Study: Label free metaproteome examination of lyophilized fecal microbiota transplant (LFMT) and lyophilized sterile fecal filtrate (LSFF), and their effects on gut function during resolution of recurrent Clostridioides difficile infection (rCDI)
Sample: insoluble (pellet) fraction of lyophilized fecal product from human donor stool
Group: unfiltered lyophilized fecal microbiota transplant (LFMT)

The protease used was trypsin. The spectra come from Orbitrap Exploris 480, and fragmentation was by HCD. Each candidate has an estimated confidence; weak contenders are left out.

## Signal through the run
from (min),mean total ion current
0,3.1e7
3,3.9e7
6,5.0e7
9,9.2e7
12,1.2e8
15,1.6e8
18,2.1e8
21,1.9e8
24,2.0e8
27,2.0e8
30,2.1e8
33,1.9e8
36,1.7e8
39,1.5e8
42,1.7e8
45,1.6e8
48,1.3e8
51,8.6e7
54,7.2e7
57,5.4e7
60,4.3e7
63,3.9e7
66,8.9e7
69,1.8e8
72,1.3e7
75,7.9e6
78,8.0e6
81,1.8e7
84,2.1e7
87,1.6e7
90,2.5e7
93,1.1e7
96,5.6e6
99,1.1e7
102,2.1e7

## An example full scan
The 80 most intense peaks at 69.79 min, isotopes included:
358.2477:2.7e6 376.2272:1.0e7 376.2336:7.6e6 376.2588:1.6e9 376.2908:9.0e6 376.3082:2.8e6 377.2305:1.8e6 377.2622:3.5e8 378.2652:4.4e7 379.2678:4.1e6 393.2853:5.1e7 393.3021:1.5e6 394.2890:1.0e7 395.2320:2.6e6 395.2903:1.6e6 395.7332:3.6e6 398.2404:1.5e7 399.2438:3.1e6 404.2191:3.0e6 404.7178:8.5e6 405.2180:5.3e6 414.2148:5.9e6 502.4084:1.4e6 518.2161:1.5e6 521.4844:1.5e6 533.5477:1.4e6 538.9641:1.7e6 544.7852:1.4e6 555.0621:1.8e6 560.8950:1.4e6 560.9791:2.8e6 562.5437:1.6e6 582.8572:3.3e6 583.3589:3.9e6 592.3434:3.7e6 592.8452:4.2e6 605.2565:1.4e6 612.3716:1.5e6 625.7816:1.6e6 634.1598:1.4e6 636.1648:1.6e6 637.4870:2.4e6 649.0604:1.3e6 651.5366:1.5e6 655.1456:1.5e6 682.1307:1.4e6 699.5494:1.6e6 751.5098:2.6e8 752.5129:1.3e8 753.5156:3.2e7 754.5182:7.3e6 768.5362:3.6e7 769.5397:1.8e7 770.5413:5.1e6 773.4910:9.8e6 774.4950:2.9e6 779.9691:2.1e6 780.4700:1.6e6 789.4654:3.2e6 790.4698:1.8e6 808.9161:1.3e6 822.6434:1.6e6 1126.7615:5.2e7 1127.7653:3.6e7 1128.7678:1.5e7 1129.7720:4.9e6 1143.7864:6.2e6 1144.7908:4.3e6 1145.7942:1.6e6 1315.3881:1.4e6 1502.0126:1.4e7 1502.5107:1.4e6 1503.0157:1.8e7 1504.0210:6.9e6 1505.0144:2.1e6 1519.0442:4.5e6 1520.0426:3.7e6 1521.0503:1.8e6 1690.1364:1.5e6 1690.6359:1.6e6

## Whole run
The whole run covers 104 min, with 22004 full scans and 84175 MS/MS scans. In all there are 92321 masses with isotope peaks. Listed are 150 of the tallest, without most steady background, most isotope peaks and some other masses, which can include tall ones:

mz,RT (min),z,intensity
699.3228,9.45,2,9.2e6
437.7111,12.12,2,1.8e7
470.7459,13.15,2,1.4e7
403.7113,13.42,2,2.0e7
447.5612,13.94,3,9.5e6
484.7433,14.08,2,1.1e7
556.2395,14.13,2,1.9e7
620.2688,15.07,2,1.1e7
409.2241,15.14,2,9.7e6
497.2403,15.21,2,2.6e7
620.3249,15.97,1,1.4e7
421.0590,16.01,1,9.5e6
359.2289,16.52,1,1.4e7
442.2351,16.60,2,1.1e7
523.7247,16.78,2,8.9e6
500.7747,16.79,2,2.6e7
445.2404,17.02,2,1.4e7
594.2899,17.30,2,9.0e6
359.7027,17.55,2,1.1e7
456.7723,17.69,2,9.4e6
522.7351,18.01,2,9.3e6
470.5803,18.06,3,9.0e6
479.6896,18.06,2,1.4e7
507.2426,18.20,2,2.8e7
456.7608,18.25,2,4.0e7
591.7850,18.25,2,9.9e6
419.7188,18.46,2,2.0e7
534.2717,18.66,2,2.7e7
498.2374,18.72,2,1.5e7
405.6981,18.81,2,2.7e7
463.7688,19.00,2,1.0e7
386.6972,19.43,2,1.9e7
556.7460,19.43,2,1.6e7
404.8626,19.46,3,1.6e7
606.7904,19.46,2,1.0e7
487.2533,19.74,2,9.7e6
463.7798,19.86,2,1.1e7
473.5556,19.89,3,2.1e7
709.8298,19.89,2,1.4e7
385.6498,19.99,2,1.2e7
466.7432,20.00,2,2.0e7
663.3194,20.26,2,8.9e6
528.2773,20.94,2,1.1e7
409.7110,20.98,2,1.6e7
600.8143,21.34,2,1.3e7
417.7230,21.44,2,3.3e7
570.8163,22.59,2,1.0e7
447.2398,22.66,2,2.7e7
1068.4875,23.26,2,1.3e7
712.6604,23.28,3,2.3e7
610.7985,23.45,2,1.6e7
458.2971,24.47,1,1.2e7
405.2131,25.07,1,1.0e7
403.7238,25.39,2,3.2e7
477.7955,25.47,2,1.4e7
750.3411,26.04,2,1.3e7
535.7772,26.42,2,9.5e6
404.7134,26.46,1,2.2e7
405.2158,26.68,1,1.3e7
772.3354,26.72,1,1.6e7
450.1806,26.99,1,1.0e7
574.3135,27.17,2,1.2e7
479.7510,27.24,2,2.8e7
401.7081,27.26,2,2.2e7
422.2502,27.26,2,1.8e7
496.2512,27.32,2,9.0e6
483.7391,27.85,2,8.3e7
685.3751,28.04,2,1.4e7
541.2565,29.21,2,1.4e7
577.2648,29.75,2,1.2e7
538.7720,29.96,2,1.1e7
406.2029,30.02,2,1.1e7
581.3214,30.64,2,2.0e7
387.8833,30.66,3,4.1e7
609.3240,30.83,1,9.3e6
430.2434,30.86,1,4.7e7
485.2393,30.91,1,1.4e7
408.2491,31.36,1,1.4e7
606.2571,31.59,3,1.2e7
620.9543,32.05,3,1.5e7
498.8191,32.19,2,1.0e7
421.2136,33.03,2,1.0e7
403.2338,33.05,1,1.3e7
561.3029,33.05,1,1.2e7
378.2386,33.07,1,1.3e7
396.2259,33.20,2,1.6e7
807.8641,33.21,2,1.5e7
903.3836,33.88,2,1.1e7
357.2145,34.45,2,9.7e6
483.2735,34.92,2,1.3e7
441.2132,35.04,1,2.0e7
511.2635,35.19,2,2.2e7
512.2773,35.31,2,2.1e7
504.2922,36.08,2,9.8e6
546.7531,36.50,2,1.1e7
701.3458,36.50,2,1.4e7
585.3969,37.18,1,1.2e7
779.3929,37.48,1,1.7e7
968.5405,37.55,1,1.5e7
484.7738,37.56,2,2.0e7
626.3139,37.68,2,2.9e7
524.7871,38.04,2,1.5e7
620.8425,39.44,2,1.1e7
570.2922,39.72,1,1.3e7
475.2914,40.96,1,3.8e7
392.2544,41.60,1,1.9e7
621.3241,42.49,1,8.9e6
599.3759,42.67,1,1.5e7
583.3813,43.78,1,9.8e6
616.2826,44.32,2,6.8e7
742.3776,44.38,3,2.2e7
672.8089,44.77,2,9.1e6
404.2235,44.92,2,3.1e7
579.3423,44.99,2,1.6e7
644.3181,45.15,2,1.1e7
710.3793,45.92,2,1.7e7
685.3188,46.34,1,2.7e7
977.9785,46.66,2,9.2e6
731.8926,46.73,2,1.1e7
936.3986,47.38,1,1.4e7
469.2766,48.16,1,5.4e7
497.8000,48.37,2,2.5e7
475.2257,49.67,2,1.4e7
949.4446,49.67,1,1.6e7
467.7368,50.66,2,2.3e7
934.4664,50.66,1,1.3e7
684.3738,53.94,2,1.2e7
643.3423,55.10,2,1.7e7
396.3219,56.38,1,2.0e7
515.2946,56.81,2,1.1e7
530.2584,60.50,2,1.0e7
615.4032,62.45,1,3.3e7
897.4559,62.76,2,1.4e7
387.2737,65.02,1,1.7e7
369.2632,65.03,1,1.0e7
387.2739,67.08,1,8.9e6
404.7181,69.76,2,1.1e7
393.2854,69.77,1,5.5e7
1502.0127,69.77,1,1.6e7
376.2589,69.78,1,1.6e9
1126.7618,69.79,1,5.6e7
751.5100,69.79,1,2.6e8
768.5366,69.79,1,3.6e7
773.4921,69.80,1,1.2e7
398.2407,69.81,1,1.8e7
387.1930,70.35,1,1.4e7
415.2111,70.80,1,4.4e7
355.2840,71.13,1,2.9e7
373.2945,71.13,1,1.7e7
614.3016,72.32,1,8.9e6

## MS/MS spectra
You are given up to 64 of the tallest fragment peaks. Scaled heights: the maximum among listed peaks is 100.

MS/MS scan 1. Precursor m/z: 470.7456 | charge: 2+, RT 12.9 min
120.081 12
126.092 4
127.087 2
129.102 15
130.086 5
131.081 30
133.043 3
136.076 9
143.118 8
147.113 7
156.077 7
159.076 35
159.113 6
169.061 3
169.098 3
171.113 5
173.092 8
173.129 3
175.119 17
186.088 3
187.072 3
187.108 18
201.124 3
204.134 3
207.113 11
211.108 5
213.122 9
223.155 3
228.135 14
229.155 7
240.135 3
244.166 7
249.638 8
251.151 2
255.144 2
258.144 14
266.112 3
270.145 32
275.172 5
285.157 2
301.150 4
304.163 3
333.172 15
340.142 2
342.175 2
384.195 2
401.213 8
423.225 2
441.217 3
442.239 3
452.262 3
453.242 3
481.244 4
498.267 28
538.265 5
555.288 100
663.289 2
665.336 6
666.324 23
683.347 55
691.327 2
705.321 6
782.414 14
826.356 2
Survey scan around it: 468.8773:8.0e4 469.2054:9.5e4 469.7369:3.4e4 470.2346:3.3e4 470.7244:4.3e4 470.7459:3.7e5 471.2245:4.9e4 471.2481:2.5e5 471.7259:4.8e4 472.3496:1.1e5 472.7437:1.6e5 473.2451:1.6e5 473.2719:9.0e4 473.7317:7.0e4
Putative peptide: SAVQGPPER
Conf.: almost certain
Protein: Immunoglobulin heavy constant alpha 1 (IGHA1, P01876) (or a close relative)
Fragment assignments: 555.288 is y5; 683.347 is y6; 159.076 is b2; 131.081 is a2; 498.267 is y4; 666.324 is y6-NH3; 175.119 is y1; 333.172 is y6-H2O(2+); 782.414 is y7; 228.135 is int VQ; 258.144 is b3; 143.118 is int AV-CO; 249.638 is y4(2+); 401.213 is y3; 665.336 is y6-H2O; 171.113 is int AV; 538.265 is y5-NH3; 481.244 is y4-NH3; 186.088 is int QG; 304.163 is y2; 240.135 is b3-H2O; 285.157 is int VQG; 342.175 is y6(2+)

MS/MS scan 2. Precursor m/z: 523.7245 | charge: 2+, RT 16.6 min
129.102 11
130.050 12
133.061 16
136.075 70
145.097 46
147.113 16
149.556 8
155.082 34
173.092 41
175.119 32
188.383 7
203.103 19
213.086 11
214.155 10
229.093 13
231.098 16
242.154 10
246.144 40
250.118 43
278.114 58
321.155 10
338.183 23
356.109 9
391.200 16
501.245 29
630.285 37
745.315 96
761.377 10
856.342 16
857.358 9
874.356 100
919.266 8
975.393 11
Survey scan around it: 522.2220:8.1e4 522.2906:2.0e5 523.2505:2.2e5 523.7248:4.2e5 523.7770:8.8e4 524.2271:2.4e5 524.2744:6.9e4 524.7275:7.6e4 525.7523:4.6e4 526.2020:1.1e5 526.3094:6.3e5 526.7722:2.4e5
Putative peptide: ATEDEYYR
Conf.: almost certain
Protein: Cystatin-S (CST4, P01036) (or a close relative)
Fragment assignments: 874.356 is y6; 745.315 is y5; 136.075 is immonium Y; 145.097 is a2; 173.092 is b2; 630.285 is y4; 155.082 is b2-H2O; 175.119 is y1; 501.245 is y3; 338.183 is y2; 203.103 is int TE-CO; 856.342 is y6-H2O; 231.098 is int TE; 975.393 is y7; 213.086 is int TE-H2O; 321.155 is y2-NH3

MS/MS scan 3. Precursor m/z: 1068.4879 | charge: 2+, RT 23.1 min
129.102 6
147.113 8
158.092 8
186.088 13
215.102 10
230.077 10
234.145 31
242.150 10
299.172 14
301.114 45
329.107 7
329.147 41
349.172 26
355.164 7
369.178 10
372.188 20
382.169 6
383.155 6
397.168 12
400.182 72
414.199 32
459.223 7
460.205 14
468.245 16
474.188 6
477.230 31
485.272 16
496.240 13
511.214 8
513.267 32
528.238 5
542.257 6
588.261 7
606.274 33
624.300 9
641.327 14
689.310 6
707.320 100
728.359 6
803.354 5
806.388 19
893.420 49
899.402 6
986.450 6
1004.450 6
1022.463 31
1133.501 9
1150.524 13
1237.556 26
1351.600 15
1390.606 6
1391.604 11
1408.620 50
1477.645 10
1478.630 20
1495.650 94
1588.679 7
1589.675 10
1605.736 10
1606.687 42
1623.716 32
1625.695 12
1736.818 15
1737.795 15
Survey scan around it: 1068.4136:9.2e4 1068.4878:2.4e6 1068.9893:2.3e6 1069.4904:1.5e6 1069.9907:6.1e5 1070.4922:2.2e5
Putative peptide: VDNALQSGNSQESVTEQDSK
Conf.: almost certain
Protein: Immunoglobulin kappa light chain (P0DOX7) (or a close relative)
Fragment assignments: 707.320 is y6; 1495.650 is y14; 400.182 is b4; 1408.620 is y13; 893.420 is y8; 301.114 is int DNA; 1606.687 is y15-NH3; 329.147 is b3; 606.274 is y5; 414.199 is int DNAL; 1623.716 is y15; 513.267 is b5; 1022.463 is y9; 477.230 is y4; 234.145 is y2; 1237.556 is y11; 349.172 is y3; 1478.630 is y14-NH3; 372.188 is a4; 806.388 is y7; 485.272 is a5; 1351.600 is y12; 299.172 is int NAL; 641.327 is b6; 460.205 is y4-NH3; 1150.524 is y10; 186.088 is int NA; 496.240 is b5-NH3; 1391.604 is y13-NH3; 230.077 is int DN; 242.150 is int LQ; 215.102 is b2; 1477.645 is y14-H2O; 624.300 is b6-NH3; 1133.501 is y10-NH3; 147.113 is y1; 158.092 is int NA-CO; 588.261 is y5-H2O; 459.223 is y4-H2O; 1004.450 is y9-H2O; 689.310 is y6-H2O; 383.155 is b4-NH3; 986.450 is b10; 129.102 is y1-H2O; 728.359 is b7; 1390.606 is y13-H2O; 382.169 is b4-H2O; 803.354 is y15-H2O(2+)

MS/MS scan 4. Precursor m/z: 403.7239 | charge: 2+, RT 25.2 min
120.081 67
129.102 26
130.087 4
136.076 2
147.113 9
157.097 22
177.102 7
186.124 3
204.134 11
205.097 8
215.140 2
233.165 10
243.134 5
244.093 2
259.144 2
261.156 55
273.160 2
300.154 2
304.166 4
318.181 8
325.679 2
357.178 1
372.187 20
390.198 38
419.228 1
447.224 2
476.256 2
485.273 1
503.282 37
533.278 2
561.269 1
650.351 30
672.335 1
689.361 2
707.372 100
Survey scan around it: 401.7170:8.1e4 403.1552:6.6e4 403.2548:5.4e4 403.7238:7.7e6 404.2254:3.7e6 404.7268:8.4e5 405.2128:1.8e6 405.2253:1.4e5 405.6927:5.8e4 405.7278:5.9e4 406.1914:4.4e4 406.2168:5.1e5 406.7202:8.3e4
Putative peptide: VGFLEGGK
Conf.: almost certain
Protein: Serine protease 1 (PRSS1, P07477) (or a close relative)
Fragment assignments: 707.372 is y7; 120.081 is immonium F; 261.156 is y3; 390.198 is y4; 503.282 is y5; 650.351 is y6; 129.102 is a2; 157.097 is b2; 372.187 is y4-H2O; 204.134 is y2; 147.113 is y1; 205.097 is int GF; 318.181 is int GFL; 177.102 is int GF-CO; 243.134 is int LE; 304.166 is b3; 130.087 is y1-NH3; 186.124 is y2-H2O; 447.224 is int GFLE; 689.361 is y7-H2O; 300.154 is int LEG; 325.679 is y6(2+); 244.093 is int EGG; 215.140 is int LE-CO; 485.273 is y5-H2O; 357.178 is int LEGG

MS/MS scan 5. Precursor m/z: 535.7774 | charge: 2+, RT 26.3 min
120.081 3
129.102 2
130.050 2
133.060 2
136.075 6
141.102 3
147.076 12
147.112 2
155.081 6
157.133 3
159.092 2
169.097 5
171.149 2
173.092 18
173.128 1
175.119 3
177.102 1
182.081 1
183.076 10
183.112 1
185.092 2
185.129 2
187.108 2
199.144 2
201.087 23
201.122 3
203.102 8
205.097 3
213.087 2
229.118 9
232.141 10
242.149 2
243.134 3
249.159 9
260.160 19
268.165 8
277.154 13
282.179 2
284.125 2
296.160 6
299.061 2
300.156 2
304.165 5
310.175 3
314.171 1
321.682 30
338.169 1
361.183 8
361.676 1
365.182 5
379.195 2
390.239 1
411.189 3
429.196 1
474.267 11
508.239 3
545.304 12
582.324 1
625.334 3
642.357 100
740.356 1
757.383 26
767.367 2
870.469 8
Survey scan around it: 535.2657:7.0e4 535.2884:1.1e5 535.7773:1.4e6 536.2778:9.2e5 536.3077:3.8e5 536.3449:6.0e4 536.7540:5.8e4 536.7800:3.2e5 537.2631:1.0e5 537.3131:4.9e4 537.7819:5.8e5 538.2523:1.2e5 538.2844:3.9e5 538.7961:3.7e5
Putative peptide: EAIDPALEGR
Conf.: almost certain
Protein: Cadherin-related family member 2 (CDHR2, Q9BYE9)
Fragment assignments: 642.357 is y6; 321.682 is y6(2+); 757.383 is y7; 201.087 is b2; 173.092 is a2; 545.304 is y5; 474.267 is y4; 232.141 is y2; 183.076 is b2-H2O; 229.118 is int ID; 361.183 is y3; 870.469 is y8; 296.160 is b3-H2O; 169.097 is int PA; 201.122 is int ID-CO; 243.134 is int LE; 411.189 is b4-H2O; 157.133 is int AI-CO; 141.102 is int PA-CO; 175.119 is y1; 625.334 is y6-NH3; 508.239 is b5-H2O; 284.125 is int DPA; 185.092 is int DP-CO; 379.195 is y7(2+); 300.156 is int AID; 185.129 is int AI; 213.087 is int DP; 282.179 is int PAL; 314.171 is b3; 429.196 is b4; 740.356 is y7-NH3

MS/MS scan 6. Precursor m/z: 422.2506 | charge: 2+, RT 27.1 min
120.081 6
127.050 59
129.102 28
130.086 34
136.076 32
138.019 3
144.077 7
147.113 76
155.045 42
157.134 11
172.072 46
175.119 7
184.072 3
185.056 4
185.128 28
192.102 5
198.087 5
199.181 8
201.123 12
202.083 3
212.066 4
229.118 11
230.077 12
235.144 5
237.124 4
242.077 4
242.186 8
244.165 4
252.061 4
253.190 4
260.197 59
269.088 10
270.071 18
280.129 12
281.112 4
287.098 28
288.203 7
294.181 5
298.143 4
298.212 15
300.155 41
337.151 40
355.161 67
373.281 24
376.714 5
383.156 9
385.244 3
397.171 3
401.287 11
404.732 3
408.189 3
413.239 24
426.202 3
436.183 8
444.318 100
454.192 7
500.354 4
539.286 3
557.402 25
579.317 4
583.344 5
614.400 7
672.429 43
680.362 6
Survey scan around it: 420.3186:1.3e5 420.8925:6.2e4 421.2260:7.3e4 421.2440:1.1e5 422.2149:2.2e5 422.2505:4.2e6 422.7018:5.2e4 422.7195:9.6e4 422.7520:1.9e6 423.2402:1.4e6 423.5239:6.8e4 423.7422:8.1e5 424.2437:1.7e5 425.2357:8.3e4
Putative peptide: GNDIALLK
Conf.: about even
Other possibilities: GNDIALIK, about even
Protein: Chymotrypsin-like elastase family member 3A (CELA3A, P09093) (or a close relative)
Fragment assignments, taking the likeliest candidate: 444.318 is y4; 147.113 is y1; 260.197 is y2; 172.072 is b2; 672.429 is y6; 155.045 is b2-NH3; 300.155 is int DIA; 130.086 is y1-NH3; 185.128 is int IA; 129.102 is y1-H2O; 287.098 is b3; 557.402 is y5; 413.239 is int DIAL; 373.281 is y3; 270.071 is b3-NH3; 298.212 is int IAL; 201.123 is int DI-CO; 230.077 is int ND; 157.134 is int IA-CO; 229.118 is int DI; 269.088 is b3-H2O; 383.156 is b4-NH3; 242.186 is y2-H2O; 454.192 is b5-NH3; 144.077 is a2; 680.362 is b7-NH3; 202.083 is int ND-CO

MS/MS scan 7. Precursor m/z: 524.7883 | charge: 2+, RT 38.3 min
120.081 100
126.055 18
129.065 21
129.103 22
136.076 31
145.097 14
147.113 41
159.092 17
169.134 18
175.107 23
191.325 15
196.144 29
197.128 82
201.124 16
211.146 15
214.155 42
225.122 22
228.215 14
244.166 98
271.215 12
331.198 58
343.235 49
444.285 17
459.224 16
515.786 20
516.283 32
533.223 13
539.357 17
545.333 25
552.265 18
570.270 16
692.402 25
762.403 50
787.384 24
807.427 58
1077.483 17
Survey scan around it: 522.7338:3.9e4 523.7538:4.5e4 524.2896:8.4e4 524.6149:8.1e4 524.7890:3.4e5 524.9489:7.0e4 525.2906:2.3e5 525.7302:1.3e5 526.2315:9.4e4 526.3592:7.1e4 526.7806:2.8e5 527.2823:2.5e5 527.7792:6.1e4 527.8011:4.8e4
Putative peptide: QLDFTLSPK
Conf.: almost certain
Protein: Maltase-glucoamylase (MGAM, O43451)
Fragment assignments: 120.081 is immonium F; 244.166 is y2; 331.198 is y3; 807.427 is y7; 214.155 is a2; 147.113 is y1; 516.283 is p-NH3(2+); 545.333 is y5; 692.402 is y6; 225.122 is b2-NH3; 129.103 is y1-H2O; 515.786 is p-H2O(2+); 444.285 is y4; 201.124 is int LS

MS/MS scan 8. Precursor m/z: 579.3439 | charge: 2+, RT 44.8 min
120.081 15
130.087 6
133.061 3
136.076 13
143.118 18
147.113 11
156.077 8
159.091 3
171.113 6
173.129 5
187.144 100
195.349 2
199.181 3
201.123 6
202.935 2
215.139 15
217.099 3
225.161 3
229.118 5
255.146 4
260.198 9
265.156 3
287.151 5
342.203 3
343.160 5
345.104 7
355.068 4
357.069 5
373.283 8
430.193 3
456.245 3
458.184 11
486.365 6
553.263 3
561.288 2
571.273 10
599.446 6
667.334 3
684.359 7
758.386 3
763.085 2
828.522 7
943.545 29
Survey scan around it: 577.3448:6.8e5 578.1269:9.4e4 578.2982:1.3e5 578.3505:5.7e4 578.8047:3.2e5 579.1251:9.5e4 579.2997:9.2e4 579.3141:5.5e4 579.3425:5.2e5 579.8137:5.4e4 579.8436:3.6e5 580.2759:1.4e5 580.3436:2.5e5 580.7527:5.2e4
Putative peptide: TLDNDILLIK
Conf.: almost certain
Protein: Trypsin-2 (PRSS2, P07478)
Fragment assignments: 187.144 is a2; 943.545 is y8; 215.139 is b2; 147.113 is y1; 260.198 is y2; 373.283 is y3; 345.104 is int DND; 828.522 is y7; 201.123 is int LD-CO; 130.087 is y1-NH3; 486.365 is y4; 599.446 is y5; 343.160 is int LDN; 229.118 is int LD; 342.203 is int DIL; 456.245 is int NDIL

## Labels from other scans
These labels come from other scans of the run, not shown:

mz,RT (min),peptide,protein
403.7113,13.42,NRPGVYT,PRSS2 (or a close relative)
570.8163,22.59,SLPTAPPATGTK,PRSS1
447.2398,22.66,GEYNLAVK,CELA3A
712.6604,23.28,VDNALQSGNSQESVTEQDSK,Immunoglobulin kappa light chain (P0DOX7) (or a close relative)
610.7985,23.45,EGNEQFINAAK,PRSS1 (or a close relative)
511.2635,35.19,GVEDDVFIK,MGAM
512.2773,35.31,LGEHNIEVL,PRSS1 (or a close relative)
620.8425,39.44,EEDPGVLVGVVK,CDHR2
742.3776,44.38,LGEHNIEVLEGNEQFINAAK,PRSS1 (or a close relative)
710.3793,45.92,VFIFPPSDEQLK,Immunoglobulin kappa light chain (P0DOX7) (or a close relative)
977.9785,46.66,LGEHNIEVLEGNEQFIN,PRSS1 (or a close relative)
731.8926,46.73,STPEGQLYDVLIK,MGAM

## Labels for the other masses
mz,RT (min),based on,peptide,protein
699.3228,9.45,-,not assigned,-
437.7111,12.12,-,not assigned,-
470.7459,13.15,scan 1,SAVQGPPER,IGHA1 (or a close relative)
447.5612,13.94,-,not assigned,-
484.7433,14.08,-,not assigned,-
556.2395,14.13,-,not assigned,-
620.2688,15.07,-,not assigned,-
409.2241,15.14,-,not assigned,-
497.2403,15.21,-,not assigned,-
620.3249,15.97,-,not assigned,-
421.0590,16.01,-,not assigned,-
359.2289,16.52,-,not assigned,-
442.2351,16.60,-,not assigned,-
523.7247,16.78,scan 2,ATEDEYYR,CST4 (or a close relative)
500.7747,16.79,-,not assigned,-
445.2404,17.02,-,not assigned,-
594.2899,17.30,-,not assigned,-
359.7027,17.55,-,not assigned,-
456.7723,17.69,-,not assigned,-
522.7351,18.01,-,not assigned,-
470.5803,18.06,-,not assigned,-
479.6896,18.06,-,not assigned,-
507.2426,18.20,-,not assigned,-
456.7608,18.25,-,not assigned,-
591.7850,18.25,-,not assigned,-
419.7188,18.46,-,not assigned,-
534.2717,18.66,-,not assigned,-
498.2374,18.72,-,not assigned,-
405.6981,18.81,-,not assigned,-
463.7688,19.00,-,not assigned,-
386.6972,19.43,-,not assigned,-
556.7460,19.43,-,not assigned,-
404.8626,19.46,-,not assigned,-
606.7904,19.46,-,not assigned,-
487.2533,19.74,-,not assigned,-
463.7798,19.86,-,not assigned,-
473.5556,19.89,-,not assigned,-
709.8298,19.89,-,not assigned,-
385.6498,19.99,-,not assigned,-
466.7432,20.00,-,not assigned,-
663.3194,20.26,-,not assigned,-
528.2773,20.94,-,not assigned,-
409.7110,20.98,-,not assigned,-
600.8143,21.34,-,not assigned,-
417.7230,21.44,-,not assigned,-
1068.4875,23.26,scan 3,VDNALQSGNSQESVTEQDSK,Immunoglobulin kappa light chain (P0DOX7) (or a close relative)
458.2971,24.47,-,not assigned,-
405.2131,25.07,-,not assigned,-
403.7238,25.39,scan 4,VGFLEGGK,PRSS1 (or a close relative)
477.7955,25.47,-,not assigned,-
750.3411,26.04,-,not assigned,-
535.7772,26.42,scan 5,EAIDPALEGR,CDHR2
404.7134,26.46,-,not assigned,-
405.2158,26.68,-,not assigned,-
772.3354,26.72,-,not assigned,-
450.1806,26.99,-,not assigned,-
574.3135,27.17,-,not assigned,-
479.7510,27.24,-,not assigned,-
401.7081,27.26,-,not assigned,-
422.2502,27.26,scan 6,GNDIALLK (I or L uncertain),CELA3A (or a close relative)
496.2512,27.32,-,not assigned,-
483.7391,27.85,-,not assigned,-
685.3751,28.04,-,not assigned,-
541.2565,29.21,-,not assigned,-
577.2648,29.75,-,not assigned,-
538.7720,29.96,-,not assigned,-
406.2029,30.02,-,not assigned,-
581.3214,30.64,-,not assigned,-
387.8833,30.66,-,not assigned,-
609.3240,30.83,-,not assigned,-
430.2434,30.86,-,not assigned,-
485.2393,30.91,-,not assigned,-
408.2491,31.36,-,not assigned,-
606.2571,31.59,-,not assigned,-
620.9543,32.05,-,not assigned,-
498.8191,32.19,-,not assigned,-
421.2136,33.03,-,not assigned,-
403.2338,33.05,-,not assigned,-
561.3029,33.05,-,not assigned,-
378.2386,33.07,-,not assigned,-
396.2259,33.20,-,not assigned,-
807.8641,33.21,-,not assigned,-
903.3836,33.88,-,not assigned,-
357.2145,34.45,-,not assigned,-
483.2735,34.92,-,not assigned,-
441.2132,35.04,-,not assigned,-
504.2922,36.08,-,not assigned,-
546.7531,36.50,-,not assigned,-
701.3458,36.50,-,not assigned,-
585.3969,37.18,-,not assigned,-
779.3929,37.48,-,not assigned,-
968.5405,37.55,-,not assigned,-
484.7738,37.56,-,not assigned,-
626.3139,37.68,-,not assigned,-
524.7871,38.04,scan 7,QLDFTLSPK,MGAM
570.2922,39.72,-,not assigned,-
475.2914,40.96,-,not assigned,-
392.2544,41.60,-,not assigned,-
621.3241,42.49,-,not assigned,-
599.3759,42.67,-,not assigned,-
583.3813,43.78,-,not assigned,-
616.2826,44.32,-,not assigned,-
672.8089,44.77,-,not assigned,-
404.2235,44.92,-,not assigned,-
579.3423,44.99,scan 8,TLDNDILLIK,PRSS2
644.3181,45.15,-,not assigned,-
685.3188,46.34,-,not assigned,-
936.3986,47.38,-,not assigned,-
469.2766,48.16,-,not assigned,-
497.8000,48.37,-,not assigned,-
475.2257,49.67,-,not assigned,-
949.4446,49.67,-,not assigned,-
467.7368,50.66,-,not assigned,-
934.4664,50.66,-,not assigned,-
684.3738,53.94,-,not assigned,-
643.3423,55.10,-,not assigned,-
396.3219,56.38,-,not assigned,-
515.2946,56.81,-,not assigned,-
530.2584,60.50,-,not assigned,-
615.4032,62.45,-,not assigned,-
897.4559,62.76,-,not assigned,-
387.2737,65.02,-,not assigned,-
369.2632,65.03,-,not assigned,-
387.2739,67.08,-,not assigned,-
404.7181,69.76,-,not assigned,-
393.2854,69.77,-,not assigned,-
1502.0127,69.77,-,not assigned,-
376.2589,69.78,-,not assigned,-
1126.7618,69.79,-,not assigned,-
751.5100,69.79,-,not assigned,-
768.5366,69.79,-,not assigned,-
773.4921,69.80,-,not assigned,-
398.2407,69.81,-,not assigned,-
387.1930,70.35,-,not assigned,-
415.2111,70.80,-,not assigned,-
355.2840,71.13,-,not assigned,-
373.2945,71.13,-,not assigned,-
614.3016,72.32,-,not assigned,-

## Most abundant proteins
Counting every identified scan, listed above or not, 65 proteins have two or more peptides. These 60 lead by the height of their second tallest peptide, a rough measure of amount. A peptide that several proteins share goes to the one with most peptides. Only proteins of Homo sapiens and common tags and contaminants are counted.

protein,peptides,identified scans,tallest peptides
"Serine protease 1 (PRSS1, P07477)",24,57,3.2e7 2.2e7 2.1e7
"Chymotrypsin-like elastase family member 3A (CELA3A, P09093)",25,49,2.7e7 1.8e7 4.6e6
Immunoglobulin kappa light chain (P0DOX7) (or a close relative),17,62,2.3e7 1.7e7 6.7e6
"Trypsin-2 (PRSS2, P07478)",8,12,2.0e7 1.6e7 4.1e6
"Maltase-glucoamylase (MGAM, O43451)",66,125,2.2e7 1.5e7 1.1e7
"Cadherin-related family member 2 (CDHR2, Q9BYE9)",47,87,1.1e7 9.5e6 8.2e6
"Cystatin-S (CST4, P01036)",17,28,8.9e6 8.3e6 6.7e6
"Dipeptidyl peptidase 4 (DPP4, P27487)",26,51,8.4e6 7.9e6 2.5e6
"IgGFc-binding protein (FCGBP, Q9Y6R7)",30,55,1.6e7 7.6e6 4.2e6
"Keratin, type II cytoskeletal 1 (KRT1, P04264), a common contaminant",33,70,8.1e6 6.8e6 6.3e6
"Superoxide dismutase [Cu-Zn] (SOD1, P00441)",6,15,6.9e6 6.4e6 3.6e6
"Meprin A subunit beta (MEP1B, Q16820)",8,15,6.2e6 6.1e6 1.4e6
"Sucrase-isomaltase, intestinal (SI, P14410)",58,111,6.1e6 5.9e6 5.4e6
"Keratin, type I cytoskeletal 10 (KRT10, P13645), a common contaminant",26,39,5.7e6 5.4e6 3.7e6
"Cell adhesion molecule CEACAM5 (CEACAM5, P06731)",14,20,6.5e6 4.6e6 4.2e6
"Polymeric immunoglobulin receptor (PIGR, P01833)",12,26,7.7e6 4.0e6 3.1e6
Immunoglobulin alpha-2 heavy chain (P0DOX2),12,29,5.1e6 2.9e6 1.9e6
"Pancreatic alpha-amylase (AMY2A, P04746)",21,37,4.3e6 2.8e6 2.5e6
"Alpha-1-antitrypsin (SERPINA1, P01009)",17,31,3.2e6 2.8e6 2.0e6
"Mucin-2 (MUC2, Q02817)",8,16,4.8e6 2.6e6 1.6e6
"Keratin, type II cytoskeletal 2 epidermal (KRT2, P35908), a common contaminant",16,26,2.6e6 2.2e6 1.6e6
"Cadherin-related family member 5 (CDHR5, Q9HBB8)",8,11,7.4e6 1.9e6 7.2e5
"Aminopeptidase N (ANPEP, P15144)",18,28,3.3e6 1.8e6 1.7e6
"Pancreatic triacylglycerol lipase (PNLIP, P16233)",6,10,2.0e6 1.7e6 7.4e5
"Keratin, type I cytoskeletal 9 (KRT9, P35527), a common contaminant",11,18,1.6e6 1.6e6 1.2e6
"Zinc-alpha-2-glycoprotein (AZGP1, P25311)",6,9,1.8e6 1.6e6 6.8e5
"Methanethiol oxidase (SELENBP1, Q13228)",10,16,1.9e6 1.3e6 7.3e5
"Chymotrypsin-C (CTRC, Q99895)",5,10,2.0e6 1.3e6 6.9e5
"Enteropeptidase (TMPRSS15, P98073)",9,14,1.4e6 1.2e6 7.8e5
"Cadherin-1 (CDH1, P12830)",6,8,1.4e6 1.2e6 8.3e5
"Immunoglobulin heavy variable 4-34 (IGHV4-34, P06331) (or a close relative)",3,4,2.4e6 1.2e6 6.2e5
"Cystatin-SN (CST1, P01037)",7,13,6.8e6 1.1e6 7.8e5
"Phospholipase A2 (PLA2G1B, P04054)",5,8,3.3e6 1.1e6 1.0e6
"Kallikrein-1 (KLK1, P06870)",3,5,2.8e6 1.1e6 0
"Calcium-activated chloride channel regulator 1 (CLCA1, A8K7I4)",11,18,1.7e6 9.7e5 8.9e5
"Glyceraldehyde-3-phosphate dehydrogenase (GAPDH, P04406)",9,17,1.2e6 9.4e5 7.8e5
"Immunoglobulin heavy constant alpha 1 (IGHA1, P01876)",6,13,1.4e7 9.1e5 7.2e5
"Glutamyl aminopeptidase (ENPEP, Q07075)",6,9,2.0e6 8.9e5 8.8e5
"Protease 1 (P15636, Achromobacter lyticus), a common contaminant",4,8,2.1e6 8.6e5 3.4e5
"Pancreatic secretory granule membrane major glycoprotein GP2 (GP2, P55259)",6,9,2.4e6 8.5e5 7.4e5
"Cell adhesion molecule CEACAM7 (CEACAM7, Q14002)",2,4,1.1e6 8.5e5
"Chymotrypsin-like elastase family member 2A (CELA2A, P08217)",4,6,1.2e6 7.5e5 5.0e5
"Carboxypeptidase B (CPB1, P15086)",6,10,9.0e5 7.3e5 4.4e5
"Scavenger receptor cysteine-rich domain-containing protein DMBT1 (DMBT1, Q9UGM3)",2,4,8.4e5 6.9e5
"Glyceraldehyde-3-phosphate dehydrogenase, testis-specific (GAPDHS, O14556)",3,4,7.5e5 6.8e5 4.7e5
"Aminopeptidase NAALADL1 (NAALADL1, Q9UQQ1)",7,10,8.8e5 6.7e5 5.4e5
"Cadherin-17 (CDH17, Q12864)",5,6,9.5e5 6.3e5 5.1e5
"Immunoglobulin heavy constant mu (IGHM, P01871)",3,4,1.6e6 6.0e5 5.0e5
"Chymotrypsinogen B2 (CTRB2, Q6GPI1) (or a close relative)",2,2,6.6e5 5.6e5
"Adenosine deaminase (ADA, P00813)",5,7,8.5e5 5.0e5 4.1e5
"Xaa-Pro dipeptidase (PEPD, P12955)",4,7,5.7e5 4.9e5 4.2e5
"Cystatin-SA (CST2, P09228)",2,3,5.3e5 4.9e5
"Xaa-Pro aminopeptidase 2 (XPNPEP2, O43895)",3,5,5.3e5 4.8e5 3.5e5
"CUB and zona pellucida-like domain-containing protein 1 (CUZD1, Q86UP6)",4,6,6.2e5 4.3e5 3.7e5
"Dipeptidase 1 (DPEP1, P16444)",3,5,9.8e5 4.1e5 3.8e5
"Carboxypeptidase A2 (CPA2, P48052)",2,3,4.6e5 3.7e5
"Pantetheinase (VNN1, O95497)",4,5,6.0e5 3.4e5 3.0e5
"Submaxillary gland androgen-regulated protein 3B (SMR3B, P02814)",3,4,4.6e5 3.4e5 3.0e5
"Olfactomedin-4 (OLFM4, Q6UX06)",2,2,7.7e5 3.4e5
"Cell adhesion molecule CEACAM1 (CEACAM1, P13688)",4,5,7.6e5 2.6e5 1.5e5